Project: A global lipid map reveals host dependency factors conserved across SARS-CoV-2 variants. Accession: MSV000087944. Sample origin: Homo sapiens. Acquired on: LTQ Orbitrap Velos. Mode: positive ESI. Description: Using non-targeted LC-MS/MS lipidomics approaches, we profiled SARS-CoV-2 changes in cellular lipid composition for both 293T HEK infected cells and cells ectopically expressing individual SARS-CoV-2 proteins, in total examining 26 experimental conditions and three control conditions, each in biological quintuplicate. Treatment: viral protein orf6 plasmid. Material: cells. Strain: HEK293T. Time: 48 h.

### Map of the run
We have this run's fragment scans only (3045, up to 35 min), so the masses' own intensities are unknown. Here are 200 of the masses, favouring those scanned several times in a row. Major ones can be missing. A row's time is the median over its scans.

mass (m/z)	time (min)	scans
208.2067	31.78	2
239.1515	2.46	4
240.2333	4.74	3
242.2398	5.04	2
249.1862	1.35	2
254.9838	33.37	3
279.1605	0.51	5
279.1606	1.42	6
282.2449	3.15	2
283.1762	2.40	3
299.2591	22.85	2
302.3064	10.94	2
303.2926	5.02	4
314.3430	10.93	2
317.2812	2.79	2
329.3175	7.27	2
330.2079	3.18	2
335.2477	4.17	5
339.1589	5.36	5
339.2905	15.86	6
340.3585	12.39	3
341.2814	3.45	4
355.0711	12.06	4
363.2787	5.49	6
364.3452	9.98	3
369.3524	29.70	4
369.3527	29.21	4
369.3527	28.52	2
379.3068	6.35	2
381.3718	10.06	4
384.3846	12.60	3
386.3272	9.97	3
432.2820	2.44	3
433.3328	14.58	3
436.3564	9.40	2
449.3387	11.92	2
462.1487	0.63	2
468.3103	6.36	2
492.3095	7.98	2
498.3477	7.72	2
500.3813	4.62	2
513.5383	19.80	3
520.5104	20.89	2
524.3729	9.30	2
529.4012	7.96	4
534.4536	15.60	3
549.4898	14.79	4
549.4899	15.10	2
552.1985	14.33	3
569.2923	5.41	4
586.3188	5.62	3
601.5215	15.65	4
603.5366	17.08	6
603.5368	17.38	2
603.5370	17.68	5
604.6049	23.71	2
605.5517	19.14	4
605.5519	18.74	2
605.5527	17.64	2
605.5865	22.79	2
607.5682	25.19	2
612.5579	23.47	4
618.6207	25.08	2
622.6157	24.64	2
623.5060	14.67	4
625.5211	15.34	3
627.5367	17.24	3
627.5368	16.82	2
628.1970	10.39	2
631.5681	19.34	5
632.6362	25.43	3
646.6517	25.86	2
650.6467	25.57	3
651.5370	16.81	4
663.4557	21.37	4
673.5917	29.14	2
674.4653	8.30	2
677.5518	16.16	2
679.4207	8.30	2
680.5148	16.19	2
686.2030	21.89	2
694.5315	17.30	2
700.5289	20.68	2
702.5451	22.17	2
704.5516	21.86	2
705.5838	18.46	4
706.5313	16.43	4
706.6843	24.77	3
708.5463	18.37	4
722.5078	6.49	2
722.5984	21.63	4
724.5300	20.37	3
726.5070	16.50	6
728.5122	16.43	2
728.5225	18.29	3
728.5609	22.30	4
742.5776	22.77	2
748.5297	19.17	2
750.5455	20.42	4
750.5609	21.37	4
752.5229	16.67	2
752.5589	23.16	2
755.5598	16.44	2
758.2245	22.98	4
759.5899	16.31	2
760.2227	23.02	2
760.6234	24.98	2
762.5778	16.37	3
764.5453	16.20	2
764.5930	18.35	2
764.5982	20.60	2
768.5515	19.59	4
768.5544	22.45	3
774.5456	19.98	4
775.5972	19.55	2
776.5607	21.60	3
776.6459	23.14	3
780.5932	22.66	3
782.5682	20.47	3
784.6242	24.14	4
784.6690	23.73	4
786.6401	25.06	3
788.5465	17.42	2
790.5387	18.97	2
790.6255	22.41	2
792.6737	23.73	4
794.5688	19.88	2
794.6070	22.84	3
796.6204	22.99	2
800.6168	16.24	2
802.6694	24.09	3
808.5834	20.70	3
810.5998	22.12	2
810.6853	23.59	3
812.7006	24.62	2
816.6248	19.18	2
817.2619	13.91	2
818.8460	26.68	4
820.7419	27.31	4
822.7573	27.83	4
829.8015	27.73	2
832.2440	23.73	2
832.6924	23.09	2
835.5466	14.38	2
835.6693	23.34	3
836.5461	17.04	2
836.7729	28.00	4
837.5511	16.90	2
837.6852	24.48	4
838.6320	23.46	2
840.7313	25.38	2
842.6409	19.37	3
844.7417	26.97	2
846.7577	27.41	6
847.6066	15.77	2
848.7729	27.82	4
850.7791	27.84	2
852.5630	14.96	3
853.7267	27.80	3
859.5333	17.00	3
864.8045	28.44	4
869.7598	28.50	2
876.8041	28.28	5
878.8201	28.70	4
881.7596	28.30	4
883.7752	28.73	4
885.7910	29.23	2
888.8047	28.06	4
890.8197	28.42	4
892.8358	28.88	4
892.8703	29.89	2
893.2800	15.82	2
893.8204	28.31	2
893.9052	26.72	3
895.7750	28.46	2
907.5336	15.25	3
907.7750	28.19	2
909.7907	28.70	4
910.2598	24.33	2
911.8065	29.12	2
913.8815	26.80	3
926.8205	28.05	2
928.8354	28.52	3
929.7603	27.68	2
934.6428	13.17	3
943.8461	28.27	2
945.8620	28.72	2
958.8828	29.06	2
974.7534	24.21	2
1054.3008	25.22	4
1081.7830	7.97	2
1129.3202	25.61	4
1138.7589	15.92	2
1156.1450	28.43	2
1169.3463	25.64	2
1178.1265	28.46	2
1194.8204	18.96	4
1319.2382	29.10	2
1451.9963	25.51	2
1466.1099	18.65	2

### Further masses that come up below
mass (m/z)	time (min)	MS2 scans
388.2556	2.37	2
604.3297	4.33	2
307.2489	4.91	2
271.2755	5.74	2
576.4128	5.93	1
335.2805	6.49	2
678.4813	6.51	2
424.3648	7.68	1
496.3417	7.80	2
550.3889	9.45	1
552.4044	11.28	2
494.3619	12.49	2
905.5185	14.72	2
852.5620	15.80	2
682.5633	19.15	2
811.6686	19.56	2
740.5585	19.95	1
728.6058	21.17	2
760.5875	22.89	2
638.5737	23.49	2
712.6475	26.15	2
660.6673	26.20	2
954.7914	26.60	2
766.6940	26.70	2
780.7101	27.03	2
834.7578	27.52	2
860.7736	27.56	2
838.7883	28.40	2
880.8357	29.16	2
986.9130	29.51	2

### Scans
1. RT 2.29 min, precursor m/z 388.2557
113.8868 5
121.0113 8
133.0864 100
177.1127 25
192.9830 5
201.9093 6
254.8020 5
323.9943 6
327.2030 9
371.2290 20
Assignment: Likely Octaethylene glycol, OCCOCCOCCOCCOCCOCCOCCOCCO (C16H34O9, [M+NH4]+). Estimated probability 0.89.
Fragment ions:
133.0864 C6H13O3+ (piece *CCOCCOCCO)
177.1127 C8H17O4+ (piece *CCOCCOCCOCCO)
327.2030 C14H31O8+ (piece *OCCOCCOCCOCCOCCOCCOCCO)
371.2290 C16H35O9+
Structure candidates for C16H34O9 [M+NH4]+, most likely first:
Octaethylene glycol, OCCOCCOCCOCCOCCOCCOCCOCCO (89%)
something else (11%)

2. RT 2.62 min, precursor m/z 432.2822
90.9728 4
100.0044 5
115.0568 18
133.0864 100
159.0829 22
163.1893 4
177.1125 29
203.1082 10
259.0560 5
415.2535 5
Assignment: Likely Nonaethylene glycol, OCCOCCOCCOCCOCCOCCOCCOCCOCCO (C18H38O10, [M+NH4]+). Estimated probability 0.79.
Fragment ions:
133.0864 C6H13O3+ (piece *CCOCCOCCO)
177.1125 C8H17O4+ (piece *CCOCCOCCOCCO)
203.1082 C13H15O2+
Structure candidates for C18H38O10 [M+NH4]+, most likely first:
Nonaethylene glycol, OCCOCCOCCOCCOCCOCCOCCOCCOCCO (79%)
something else (21%)

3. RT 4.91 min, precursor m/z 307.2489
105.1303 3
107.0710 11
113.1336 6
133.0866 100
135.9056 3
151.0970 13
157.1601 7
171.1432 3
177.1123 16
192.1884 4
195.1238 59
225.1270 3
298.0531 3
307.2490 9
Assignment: Likely CCCCCCCCOCCOCCOCCOCCO (C16H34O5, [M+H]+). Estimated probability 0.82.
Fragment ions:
107.0710 C4H11O3+ (piece *OCCOCCO)
113.1336 C8H17+ (piece *CCCCCCCC)
133.0866 C6H13O3+ (piece *CCOCCOCCO)
151.0970 C6H15O4+ (piece *OCCOCCOCCO)
157.1601 C10H21O+ (piece *CCOCCCCCCCC)
177.1123 C8H17O4+ (piece *CCOCCOCCOCCO)
195.1238 C8H19O5+ (piece *OCCOCCOCCOCCO)
307.2490 precursor
Structure candidates for C16H34O5 [M+H]+, most likely first:
CCCCCCCCOCCOCCOCCOCCO (82%)
something else (18%)

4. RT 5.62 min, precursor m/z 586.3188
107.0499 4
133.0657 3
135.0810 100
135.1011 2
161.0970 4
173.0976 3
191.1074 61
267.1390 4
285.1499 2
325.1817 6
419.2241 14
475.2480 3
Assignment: [M+NH4]+ of C36H40O6; best candidate, uncertain: CC(C)(c1ccc(O)cc1)c1ccc(OCC(O)COc2ccc(C(C)(C)c3ccc(OCC4CO4)cc3)cc2)cc1. Estimated probability 0.57.
Fragment ions:
135.0810 C9H11O+
191.1074 C12H15O2+
325.1817 C21H25O3+
419.2241 C27H31O4+
Structure candidates for C36H40O6 [M+NH4]+, most likely first:
CC(C)(c1ccc(O)cc1)c1ccc(OCC(O)COc2ccc(C(C)(C)c3ccc(OCC4CO4)cc3)cc2)cc1 (57%)
CC1(C)c2ccc(cc2)OCC(O)COc2ccc(cc2)C(C)(C)c2ccc(cc2)OCC(O)COc2ccc1cc2 (12%)
something else (31%)

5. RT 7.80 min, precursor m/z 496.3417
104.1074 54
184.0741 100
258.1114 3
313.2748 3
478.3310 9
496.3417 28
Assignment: Lipid: LPC 16:0 (C24H50NO7P, [M+H]+). The spectrum gives chain length, not branching or attachment site.
Fragment ions:
104.1074 C5H14NO+
184.0741 C5H15NO4P+
478.3310 C24H49NO6P+
496.3417 precursor

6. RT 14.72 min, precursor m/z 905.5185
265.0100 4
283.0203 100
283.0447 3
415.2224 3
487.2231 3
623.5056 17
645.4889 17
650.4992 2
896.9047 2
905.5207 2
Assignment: [M+Na]+ of PI 38:6, C47H79O13P. Estimated probability 0.97.
Fragment ions:
283.0203 C6H13NaO9P+
623.5056 C41H67O4+
905.5207 precursor

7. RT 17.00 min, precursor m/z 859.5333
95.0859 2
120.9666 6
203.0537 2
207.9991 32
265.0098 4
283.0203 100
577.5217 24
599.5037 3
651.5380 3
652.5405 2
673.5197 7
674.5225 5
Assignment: [M+Na]+ of PI 34:1, C43H81O13P. Estimated probability 0.98.
Fragment ions:
283.0203 C6H13NaO9P+
577.5217 C37H69O4+
673.5197 C38H74O7P+

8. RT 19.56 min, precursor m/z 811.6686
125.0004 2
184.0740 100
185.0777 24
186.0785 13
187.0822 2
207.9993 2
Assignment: SM 42:3;O2, C47H91N2O6P, [M+H]+; sphingomyelin by its class-specific fragments.
Fragment ions:
184.0740 C5H15NO4P+

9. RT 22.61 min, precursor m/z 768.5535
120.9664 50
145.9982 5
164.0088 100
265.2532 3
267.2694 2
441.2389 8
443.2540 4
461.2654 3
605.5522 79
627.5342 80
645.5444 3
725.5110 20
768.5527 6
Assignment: [M+Na]+ of PE 36:1, C41H80NO8P. Estimated probability 0.97.
Fragment ions:
145.9982 C2H6NNaO3P+
164.0088 C2H8NNaO4P+
441.2389 C21H39NaO6P+
605.5522 C39H73O4+
627.5342 C39H72NaO4+
725.5110 C39H75NaO8P+
768.5527 precursor

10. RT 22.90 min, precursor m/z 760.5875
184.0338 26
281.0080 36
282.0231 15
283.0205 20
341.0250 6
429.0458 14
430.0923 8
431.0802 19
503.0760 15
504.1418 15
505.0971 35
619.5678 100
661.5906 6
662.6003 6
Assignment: Level 3: PE 37:1 | C42H82NO8P | [M+H]+.
Fragment ions:
619.5678 C40H75O4+
661.5906 C39H82O5P+

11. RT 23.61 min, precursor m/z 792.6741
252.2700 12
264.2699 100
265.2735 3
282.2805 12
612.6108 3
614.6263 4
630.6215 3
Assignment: Likely the lipid HexCer 42:2;O2 (C48H91NO8, [M+H-H2O]+). Estimated probability 0.82.
Fragment ions:
252.2700 C17H34N+
264.2699 C18H34N+
282.2805 C18H36NO+
614.6263 C42H80NO+

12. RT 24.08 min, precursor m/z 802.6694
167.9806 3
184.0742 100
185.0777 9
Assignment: ether phosphatidylcholine; PC O-38:1; C46H92NO7P; [M+H]+.
Fragment ions:
184.0742 C5H15NO4P+

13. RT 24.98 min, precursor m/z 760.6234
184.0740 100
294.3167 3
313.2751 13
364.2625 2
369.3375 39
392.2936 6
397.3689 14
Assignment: ether phosphatidylcholine; PC O-35:1; C43H86NO7P; [M+H]+.
Fragment ions:
184.0740 C5H15NO4P+
313.2751 C19H37O3+
369.3375 C23H45O3+
392.2936 C20H43NO4P+
397.3689 C25H49O3+

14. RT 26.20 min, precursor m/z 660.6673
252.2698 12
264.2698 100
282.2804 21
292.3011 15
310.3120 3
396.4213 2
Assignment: Fragments are those of a ceramide. Mass fits Cer 18:1;O2/26:0, C44H87NO3, as [M+H-H2O]+.
Fragment ions:
252.2698 C17H34N+
264.2698 C18H34N+
282.2804 C18H36NO+
292.3011 C20H38N+

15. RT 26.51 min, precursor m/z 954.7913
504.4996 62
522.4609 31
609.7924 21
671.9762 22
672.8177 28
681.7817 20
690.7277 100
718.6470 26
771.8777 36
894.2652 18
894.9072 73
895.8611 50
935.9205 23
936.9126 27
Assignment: A weak lead: PC 48:2, C56H108NO8P, [M+H]+.

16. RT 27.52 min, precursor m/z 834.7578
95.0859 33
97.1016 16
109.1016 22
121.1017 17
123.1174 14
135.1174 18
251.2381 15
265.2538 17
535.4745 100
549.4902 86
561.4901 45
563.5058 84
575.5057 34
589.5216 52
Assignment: triacylglycerol; TG 49:2; C52H96O6; [M+NH4]+.
Fragment ions:
95.0859 C7H11+
97.1016 C7H13+
109.1016 C8H13+
121.1017 C9H13+
123.1174 C9H15+
135.1174 C10H15+
251.2381 C17H31O+
265.2538 C18H33O+
535.4745 C34H63O4+
549.4902 C35H65O4+
561.4901 C36H65O4+
563.5058 C36H67O4+
575.5057 C37H67O4+
589.5216 C38H69O4+

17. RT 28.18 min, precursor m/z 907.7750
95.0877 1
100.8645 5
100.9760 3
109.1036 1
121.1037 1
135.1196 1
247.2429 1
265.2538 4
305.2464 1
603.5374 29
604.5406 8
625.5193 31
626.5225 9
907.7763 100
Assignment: Tentative: TG 54:3 (C57H104O6, [M+Na]+). Only the total of carbons and double bonds is known.
Fragment ions:
247.2429 C18H31+
265.2538 C18H33O+
305.2464 C18H34NaO2+
603.5374 C39H71O4+
625.5193 C39H70NaO4+
907.7763 precursor

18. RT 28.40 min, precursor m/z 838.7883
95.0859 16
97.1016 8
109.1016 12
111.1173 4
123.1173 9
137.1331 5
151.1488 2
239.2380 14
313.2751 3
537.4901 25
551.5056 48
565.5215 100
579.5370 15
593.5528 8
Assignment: [M+NH4]+ of TG 49:0, C52H100O6 (rule-based lipid annotation).
Fragment ions:
95.0859 C7H11+
97.1016 C7H13+
109.1016 C8H13+
123.1173 C9H15+
137.1331 C10H17+
239.2380 C16H31O+
537.4901 C34H65O4+
551.5056 C35H67O4+
565.5215 C36H69O4+
579.5370 C37H71O4+
593.5528 C38H73O4+

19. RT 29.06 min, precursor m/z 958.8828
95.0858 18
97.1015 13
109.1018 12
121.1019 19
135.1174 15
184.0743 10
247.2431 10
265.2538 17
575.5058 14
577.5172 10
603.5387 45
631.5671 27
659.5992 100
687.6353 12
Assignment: Level 3: TG 58:3 | C61H112O6 | [M+NH4]+.
Fragment ions:
95.0858 C7H11+
97.1015 C7H13+
109.1018 C8H13+
121.1019 C9H13+
135.1174 C10H15+
247.2431 C18H31+
265.2538 C18H33O+
575.5058 C37H67O4+
603.5387 C39H71O4+
631.5671 C41H75O4+
659.5992 C43H79O4+

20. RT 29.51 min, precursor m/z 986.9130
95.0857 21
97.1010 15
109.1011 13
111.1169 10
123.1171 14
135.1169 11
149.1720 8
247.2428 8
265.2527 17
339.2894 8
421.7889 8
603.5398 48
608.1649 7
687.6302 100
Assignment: Lipid: TG 60:3 (C63H116O6, [M+NH4]+). Sum composition; the individual chains are not resolved.
Fragment ions:
95.0857 C7H11+
97.1010 C7H13+
109.1011 C8H13+
111.1169 C8H15+
123.1171 C9H15+
135.1169 C10H15+
247.2428 C18H31+
265.2527 C18H33O+
687.6302 C45H83O4+

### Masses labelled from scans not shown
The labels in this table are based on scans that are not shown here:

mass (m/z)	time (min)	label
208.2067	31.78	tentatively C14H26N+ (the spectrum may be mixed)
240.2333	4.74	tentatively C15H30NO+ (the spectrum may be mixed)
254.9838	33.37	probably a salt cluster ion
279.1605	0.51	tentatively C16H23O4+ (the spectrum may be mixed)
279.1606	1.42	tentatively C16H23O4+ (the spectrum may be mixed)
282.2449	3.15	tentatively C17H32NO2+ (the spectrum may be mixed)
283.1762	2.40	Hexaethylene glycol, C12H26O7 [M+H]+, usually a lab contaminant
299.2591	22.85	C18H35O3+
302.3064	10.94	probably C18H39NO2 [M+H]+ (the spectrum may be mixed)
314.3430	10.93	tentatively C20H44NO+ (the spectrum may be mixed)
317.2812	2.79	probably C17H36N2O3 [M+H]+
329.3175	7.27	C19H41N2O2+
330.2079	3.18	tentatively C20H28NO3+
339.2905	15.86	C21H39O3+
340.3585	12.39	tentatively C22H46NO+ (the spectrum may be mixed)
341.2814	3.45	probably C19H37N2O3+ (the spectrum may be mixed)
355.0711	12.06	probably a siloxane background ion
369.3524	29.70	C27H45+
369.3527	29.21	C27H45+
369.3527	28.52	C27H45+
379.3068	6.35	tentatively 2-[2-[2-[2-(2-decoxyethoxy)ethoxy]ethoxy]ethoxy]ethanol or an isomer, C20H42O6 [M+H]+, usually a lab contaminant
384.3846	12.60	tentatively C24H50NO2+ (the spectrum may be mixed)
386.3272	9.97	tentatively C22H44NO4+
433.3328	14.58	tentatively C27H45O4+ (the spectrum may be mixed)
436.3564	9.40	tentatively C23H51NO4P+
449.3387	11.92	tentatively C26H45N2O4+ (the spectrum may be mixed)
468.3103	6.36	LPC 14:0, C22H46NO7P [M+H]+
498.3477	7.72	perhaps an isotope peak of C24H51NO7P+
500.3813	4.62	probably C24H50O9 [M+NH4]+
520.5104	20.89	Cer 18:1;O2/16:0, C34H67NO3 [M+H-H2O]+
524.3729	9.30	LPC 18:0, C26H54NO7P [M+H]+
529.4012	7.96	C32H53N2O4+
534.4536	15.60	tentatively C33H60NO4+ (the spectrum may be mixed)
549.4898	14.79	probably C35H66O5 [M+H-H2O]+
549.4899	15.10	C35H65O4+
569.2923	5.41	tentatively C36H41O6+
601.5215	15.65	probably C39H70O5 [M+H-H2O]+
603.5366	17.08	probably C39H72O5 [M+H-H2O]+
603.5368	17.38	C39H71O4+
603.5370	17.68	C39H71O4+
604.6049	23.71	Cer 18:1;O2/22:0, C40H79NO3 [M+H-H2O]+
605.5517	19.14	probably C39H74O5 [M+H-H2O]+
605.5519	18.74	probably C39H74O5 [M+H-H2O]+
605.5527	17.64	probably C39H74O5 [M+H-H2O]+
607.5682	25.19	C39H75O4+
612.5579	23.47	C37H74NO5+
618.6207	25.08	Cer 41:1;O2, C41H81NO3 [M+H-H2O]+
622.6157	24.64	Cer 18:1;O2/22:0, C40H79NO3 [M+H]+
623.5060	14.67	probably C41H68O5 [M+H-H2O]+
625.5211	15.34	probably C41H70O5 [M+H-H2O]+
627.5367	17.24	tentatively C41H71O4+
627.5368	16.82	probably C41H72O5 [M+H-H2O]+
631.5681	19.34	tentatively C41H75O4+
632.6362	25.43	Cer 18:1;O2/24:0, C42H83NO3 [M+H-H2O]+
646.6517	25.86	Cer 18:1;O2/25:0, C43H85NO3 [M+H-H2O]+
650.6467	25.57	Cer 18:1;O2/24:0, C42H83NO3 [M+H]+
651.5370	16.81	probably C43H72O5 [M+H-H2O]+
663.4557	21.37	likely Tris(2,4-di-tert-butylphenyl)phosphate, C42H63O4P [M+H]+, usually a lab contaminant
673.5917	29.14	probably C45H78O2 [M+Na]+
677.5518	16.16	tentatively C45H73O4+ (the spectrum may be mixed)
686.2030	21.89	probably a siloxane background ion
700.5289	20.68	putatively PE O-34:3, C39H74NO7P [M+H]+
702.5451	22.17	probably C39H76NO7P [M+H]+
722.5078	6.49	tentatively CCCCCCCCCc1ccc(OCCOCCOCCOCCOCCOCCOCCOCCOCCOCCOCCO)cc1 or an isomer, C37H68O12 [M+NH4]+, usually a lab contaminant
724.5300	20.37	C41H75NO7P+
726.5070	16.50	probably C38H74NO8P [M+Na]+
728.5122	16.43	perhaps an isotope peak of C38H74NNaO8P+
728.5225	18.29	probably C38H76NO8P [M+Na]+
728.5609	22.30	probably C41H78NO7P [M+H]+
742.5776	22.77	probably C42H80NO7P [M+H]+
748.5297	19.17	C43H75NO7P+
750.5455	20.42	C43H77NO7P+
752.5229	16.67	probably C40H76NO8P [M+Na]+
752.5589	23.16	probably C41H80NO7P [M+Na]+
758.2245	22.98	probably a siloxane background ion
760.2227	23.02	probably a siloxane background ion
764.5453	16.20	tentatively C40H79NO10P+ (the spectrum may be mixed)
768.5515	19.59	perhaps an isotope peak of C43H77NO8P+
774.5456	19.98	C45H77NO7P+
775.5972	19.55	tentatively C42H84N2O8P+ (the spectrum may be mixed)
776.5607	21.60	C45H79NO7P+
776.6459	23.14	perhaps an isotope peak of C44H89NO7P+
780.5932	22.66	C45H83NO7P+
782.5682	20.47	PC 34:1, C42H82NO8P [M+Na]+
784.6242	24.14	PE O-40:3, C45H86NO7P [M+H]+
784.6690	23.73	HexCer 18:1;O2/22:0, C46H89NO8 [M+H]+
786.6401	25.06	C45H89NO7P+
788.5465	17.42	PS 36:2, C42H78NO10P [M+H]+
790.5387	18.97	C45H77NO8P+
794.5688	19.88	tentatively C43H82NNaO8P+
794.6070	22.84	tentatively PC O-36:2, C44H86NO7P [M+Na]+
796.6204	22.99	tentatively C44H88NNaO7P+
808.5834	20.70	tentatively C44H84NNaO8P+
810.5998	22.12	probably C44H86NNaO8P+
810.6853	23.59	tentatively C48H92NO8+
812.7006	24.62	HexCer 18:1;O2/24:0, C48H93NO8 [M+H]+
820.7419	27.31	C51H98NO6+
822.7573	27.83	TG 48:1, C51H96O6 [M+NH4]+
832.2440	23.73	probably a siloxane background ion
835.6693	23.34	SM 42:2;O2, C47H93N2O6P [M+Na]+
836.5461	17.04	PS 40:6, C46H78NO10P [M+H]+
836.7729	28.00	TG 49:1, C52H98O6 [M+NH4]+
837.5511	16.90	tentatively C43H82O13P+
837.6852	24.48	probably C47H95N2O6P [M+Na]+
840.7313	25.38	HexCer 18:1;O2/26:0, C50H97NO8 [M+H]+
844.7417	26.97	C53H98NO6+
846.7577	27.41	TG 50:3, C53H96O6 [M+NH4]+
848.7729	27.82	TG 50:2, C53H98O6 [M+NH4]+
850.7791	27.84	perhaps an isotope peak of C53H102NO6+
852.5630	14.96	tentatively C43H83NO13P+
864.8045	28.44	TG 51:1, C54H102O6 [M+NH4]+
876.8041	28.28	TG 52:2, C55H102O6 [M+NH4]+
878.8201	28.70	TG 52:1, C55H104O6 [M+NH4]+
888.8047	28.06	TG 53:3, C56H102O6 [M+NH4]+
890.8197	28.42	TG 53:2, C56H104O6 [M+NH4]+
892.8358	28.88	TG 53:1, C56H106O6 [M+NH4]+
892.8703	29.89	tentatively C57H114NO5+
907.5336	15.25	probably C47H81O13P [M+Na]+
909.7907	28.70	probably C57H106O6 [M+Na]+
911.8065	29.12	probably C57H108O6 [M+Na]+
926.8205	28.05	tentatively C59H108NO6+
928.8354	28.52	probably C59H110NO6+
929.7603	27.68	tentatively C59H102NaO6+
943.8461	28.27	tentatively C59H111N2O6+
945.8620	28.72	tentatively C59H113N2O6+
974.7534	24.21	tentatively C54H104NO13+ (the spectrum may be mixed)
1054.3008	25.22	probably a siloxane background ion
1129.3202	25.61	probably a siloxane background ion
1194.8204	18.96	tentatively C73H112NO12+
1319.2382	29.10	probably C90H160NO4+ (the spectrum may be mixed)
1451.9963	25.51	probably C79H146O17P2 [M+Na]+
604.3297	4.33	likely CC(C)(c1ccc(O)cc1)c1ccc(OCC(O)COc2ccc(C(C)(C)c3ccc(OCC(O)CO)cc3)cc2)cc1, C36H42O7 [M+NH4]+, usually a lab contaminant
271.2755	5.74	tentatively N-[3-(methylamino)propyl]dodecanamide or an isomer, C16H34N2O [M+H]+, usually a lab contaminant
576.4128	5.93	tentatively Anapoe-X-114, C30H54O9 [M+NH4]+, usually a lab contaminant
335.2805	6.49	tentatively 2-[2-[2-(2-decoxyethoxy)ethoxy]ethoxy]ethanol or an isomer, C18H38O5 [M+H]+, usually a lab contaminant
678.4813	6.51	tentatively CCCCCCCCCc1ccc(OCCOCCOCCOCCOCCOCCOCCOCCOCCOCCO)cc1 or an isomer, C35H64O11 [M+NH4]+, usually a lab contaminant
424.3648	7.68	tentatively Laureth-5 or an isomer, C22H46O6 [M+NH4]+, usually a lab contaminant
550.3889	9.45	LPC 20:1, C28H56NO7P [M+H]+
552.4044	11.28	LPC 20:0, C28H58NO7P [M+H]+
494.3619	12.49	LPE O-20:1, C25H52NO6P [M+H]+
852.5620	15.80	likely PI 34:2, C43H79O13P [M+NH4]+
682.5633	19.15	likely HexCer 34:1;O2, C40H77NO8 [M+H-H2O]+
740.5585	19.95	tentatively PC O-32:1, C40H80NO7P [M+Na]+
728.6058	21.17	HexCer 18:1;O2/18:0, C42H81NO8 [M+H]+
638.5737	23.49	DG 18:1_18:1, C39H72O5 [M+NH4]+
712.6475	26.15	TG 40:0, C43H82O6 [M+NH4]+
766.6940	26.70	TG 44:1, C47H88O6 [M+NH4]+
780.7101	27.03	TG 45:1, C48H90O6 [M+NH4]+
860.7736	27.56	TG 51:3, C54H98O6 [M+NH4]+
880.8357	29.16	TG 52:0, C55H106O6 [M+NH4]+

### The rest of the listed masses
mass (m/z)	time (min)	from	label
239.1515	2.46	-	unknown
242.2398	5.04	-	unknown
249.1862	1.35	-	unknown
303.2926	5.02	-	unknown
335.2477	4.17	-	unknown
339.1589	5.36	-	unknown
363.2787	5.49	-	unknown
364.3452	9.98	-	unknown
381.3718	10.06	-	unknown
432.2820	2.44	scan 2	likely Nonaethylene glycol, C18H38O10 [M+NH4]+, usually a lab contaminant
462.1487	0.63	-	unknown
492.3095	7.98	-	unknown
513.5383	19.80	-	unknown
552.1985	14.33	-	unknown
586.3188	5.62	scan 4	tentatively CC(C)(c1ccc(O)cc1)c1ccc(OCC(O)COc2ccc(C(C)(C)c3ccc(OCC4CO4)cc3)cc2)cc1, C36H40O6 [M+NH4]+, usually a lab contaminant
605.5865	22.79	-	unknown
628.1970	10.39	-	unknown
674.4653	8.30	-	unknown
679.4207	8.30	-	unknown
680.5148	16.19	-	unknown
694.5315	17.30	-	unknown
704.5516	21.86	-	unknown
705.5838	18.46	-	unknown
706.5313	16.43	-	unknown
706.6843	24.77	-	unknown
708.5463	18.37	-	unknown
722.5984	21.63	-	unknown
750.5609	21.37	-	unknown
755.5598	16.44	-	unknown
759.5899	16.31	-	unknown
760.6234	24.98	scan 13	PC O-35:1, C43H86NO7P [M+H]+
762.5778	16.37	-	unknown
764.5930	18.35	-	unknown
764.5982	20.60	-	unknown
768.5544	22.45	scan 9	PE 36:1, C41H80NO8P [M+Na]+
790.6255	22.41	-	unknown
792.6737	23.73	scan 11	likely HexCer 42:2;O2, C48H91NO8 [M+H-H2O]+
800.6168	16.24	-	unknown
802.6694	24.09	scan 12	PC O-38:1, C46H92NO7P [M+H]+
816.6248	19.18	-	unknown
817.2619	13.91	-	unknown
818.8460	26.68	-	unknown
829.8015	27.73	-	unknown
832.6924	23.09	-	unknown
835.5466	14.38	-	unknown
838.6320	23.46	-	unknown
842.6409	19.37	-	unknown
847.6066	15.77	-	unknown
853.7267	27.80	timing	probably [M+Na]+ of the molecule that gives 848.7729 (TG 50:2)
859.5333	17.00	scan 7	PI 34:1, C43H81O13P [M+Na]+
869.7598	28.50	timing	probably [M+Na]+ of the molecule that gives 864.8045 (TG 51:1)
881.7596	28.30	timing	probably [M+Na]+ of the molecule that gives 876.8041 (TG 52:2)
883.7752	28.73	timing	probably [M+Na]+ of the molecule that gives 878.8201 (TG 52:1)
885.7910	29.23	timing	probably [M+Na]+ of the molecule that gives 880.8357 (TG 52:0)
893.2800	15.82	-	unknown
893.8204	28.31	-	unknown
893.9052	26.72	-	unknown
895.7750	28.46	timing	probably [M+Na]+ of the molecule that gives 890.8197 (TG 53:2)
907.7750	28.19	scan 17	tentatively TG 54:3 or an isomer, C57H104O6 [M+Na]+
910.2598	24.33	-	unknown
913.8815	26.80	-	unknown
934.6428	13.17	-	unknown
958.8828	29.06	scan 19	TG 58:3, C61H112O6 [M+NH4]+
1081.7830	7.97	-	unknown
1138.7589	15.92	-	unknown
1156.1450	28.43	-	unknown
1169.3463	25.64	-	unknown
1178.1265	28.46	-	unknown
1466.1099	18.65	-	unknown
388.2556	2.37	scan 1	likely Octaethylene glycol, C16H34O9 [M+NH4]+, usually a lab contaminant
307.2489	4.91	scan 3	likely CCCCCCCCOCCOCCOCCOCCO, C16H34O5 [M+H]+, usually a lab contaminant
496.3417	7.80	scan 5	LPC 16:0, C24H50NO7P [M+H]+
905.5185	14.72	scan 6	PI 38:6, C47H79O13P [M+Na]+
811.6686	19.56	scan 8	SM 42:3;O2, C47H91N2O6P [M+H]+
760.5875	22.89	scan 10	PE 37:1, C42H82NO8P [M+H]+
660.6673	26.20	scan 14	Cer 18:1;O2/26:0, C44H87NO3 [M+H-H2O]+
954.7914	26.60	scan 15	tentatively PC 48:2, C56H108NO8P [M+H]+
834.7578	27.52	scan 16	TG 49:2, C52H96O6 [M+NH4]+
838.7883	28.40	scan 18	TG 49:0, C52H100O6 [M+NH4]+
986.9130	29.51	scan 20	TG 60:3, C63H116O6 [M+NH4]+

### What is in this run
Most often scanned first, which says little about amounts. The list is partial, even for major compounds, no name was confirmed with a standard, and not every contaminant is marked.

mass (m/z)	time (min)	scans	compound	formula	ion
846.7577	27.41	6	TG 50:3	C53H96O6	[M+NH4]+
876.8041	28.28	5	TG 52:2	C55H102O6	[M+NH4]+
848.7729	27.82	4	TG 50:2	C53H98O6	[M+NH4]+
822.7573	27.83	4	TG 48:1	C51H96O6	[M+NH4]+
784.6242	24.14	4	PE O-40:3	C45H86NO7P	[M+H]+
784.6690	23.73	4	HexCer 18:1;O2/22:0	C46H89NO8	[M+H]+
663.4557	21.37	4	likely Tris(2,4-di-tert-butylphenyl)phosphate, usually a lab contaminant	C42H63O4P	[M+H]+
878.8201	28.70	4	TG 52:1	C55H104O6	[M+NH4]+
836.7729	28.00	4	TG 49:1	C52H98O6	[M+NH4]+
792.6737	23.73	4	likely HexCer 42:2;O2	C48H91NO8	[M+H-H2O]+
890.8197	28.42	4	TG 53:2	C56H104O6	[M+NH4]+
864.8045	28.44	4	TG 51:1	C54H102O6	[M+NH4]+
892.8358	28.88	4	TG 53:1	C56H106O6	[M+NH4]+
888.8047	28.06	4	TG 53:3	C56H102O6	[M+NH4]+
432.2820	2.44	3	likely Nonaethylene glycol, usually a lab contaminant	C18H38O10	[M+NH4]+
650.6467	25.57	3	Cer 18:1;O2/24:0	C42H83NO3	[M+H]+
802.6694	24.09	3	PC O-38:1	C46H92NO7P	[M+H]+
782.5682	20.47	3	PC 34:1	C42H82NO8P	[M+Na]+
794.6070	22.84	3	tentatively PC O-36:2	C44H86NO7P	[M+Na]+
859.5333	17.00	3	PI 34:1	C43H81O13P	[M+Na]+
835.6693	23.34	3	SM 42:2;O2	C47H93N2O6P	[M+Na]+
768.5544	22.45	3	PE 36:1	C41H80NO8P	[M+Na]+
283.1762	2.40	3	Hexaethylene glycol, usually a lab contaminant	C12H26O7	[M+H]+
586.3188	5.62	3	tentatively CC(C)(c1ccc(O)cc1)c1ccc(OCC(O)COc2ccc(C(C)(C)c3ccc(OCC4CO4)cc3)cc2)cc1, usually a lab contaminant	C36H40O6	[M+NH4]+
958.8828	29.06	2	TG 58:3	C61H112O6	[M+NH4]+
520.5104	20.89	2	Cer 18:1;O2/16:0	C34H67NO3	[M+H-H2O]+
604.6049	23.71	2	Cer 18:1;O2/22:0	C40H79NO3	[M+H-H2O]+
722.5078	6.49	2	tentatively CCCCCCCCCc1ccc(OCCOCCOCCOCCOCCOCCOCCOCCOCCOCCOCCO)cc1 or an isomer, usually a lab contaminant	C37H68O12	[M+NH4]+
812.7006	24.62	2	HexCer 18:1;O2/24:0	C48H93NO8	[M+H]+
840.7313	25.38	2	HexCer 18:1;O2/26:0	C50H97NO8	[M+H]+
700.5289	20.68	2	putatively PE O-34:3	C39H74NO7P	[M+H]+
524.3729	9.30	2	LPC 18:0	C26H54NO7P	[M+H]+
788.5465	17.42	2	PS 36:2	C42H78NO10P	[M+H]+
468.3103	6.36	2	LPC 14:0	C22H46NO7P	[M+H]+
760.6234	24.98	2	PC O-35:1	C43H86NO7P	[M+H]+
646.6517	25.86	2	Cer 18:1;O2/25:0	C43H85NO3	[M+H-H2O]+
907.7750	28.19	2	tentatively TG 54:3 or an isomer	C57H104O6	[M+Na]+
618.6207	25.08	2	Cer 41:1;O2	C41H81NO3	[M+H-H2O]+
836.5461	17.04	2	PS 40:6	C46H78NO10P	[M+H]+
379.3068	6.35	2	tentatively 2-[2-[2-[2-(2-decoxyethoxy)ethoxy]ethoxy]ethoxy]ethanol or an isomer, usually a lab contaminant	C20H42O6	[M+H]+
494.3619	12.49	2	LPE O-20:1	C25H52NO6P	[M+H]+
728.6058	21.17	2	HexCer 18:1;O2/18:0	C42H81NO8	[M+H]+
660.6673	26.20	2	Cer 18:1;O2/26:0	C44H87NO3	[M+H-H2O]+
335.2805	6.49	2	tentatively 2-[2-[2-(2-decoxyethoxy)ethoxy]ethoxy]ethanol or an isomer, usually a lab contaminant	C18H38O5	[M+H]+
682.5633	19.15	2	likely HexCer 34:1;O2	C40H77NO8	[M+H-H2O]+
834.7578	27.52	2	TG 49:2	C52H96O6	[M+NH4]+
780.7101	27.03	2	TG 45:1	C48H90O6	[M+NH4]+
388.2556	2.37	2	likely Octaethylene glycol, usually a lab contaminant	C16H34O9	[M+NH4]+
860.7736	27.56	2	TG 51:3	C54H98O6	[M+NH4]+
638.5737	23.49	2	DG 18:1_18:1	C39H72O5	[M+NH4]+
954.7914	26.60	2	tentatively PC 48:2	C56H108NO8P	[M+H]+
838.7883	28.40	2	TG 49:0	C52H100O6	[M+NH4]+
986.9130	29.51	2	TG 60:3	C63H116O6	[M+NH4]+
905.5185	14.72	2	PI 38:6	C47H79O13P	[M+Na]+
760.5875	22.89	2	PE 37:1	C42H82NO8P	[M+H]+
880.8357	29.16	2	TG 52:0	C55H106O6	[M+NH4]+
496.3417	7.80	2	LPC 16:0	C24H50NO7P	[M+H]+
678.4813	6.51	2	tentatively CCCCCCCCCc1ccc(OCCOCCOCCOCCOCCOCCOCCOCCOCCOCCO)cc1 or an isomer, usually a lab contaminant	C35H64O11	[M+NH4]+
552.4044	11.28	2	LPC 20:0	C28H58NO7P	[M+H]+
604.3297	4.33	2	likely CC(C)(c1ccc(O)cc1)c1ccc(OCC(O)COc2ccc(C(C)(C)c3ccc(OCC(O)CO)cc3)cc2)cc1, usually a lab contaminant	C36H42O7	[M+NH4]+
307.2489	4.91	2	likely CCCCCCCCOCCOCCOCCOCCO, usually a lab contaminant	C16H34O5	[M+H]+
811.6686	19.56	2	SM 42:3;O2	C47H91N2O6P	[M+H]+
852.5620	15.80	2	likely PI 34:2	C43H79O13P	[M+NH4]+
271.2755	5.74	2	tentatively N-[3-(methylamino)propyl]dodecanamide or an isomer, usually a lab contaminant	C16H34N2O	[M+H]+
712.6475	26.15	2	TG 40:0	C43H82O6	[M+NH4]+
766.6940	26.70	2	TG 44:1	C47H88O6	[M+NH4]+
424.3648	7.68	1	tentatively Laureth-5 or an isomer, usually a lab contaminant	C22H46O6	[M+NH4]+
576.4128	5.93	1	tentatively Anapoe-X-114, usually a lab contaminant	C30H54O9	[M+NH4]+
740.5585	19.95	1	tentatively PC O-32:1	C40H80NO7P	[M+Na]+
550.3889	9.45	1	LPC 20:1	C28H56NO7P	[M+H]+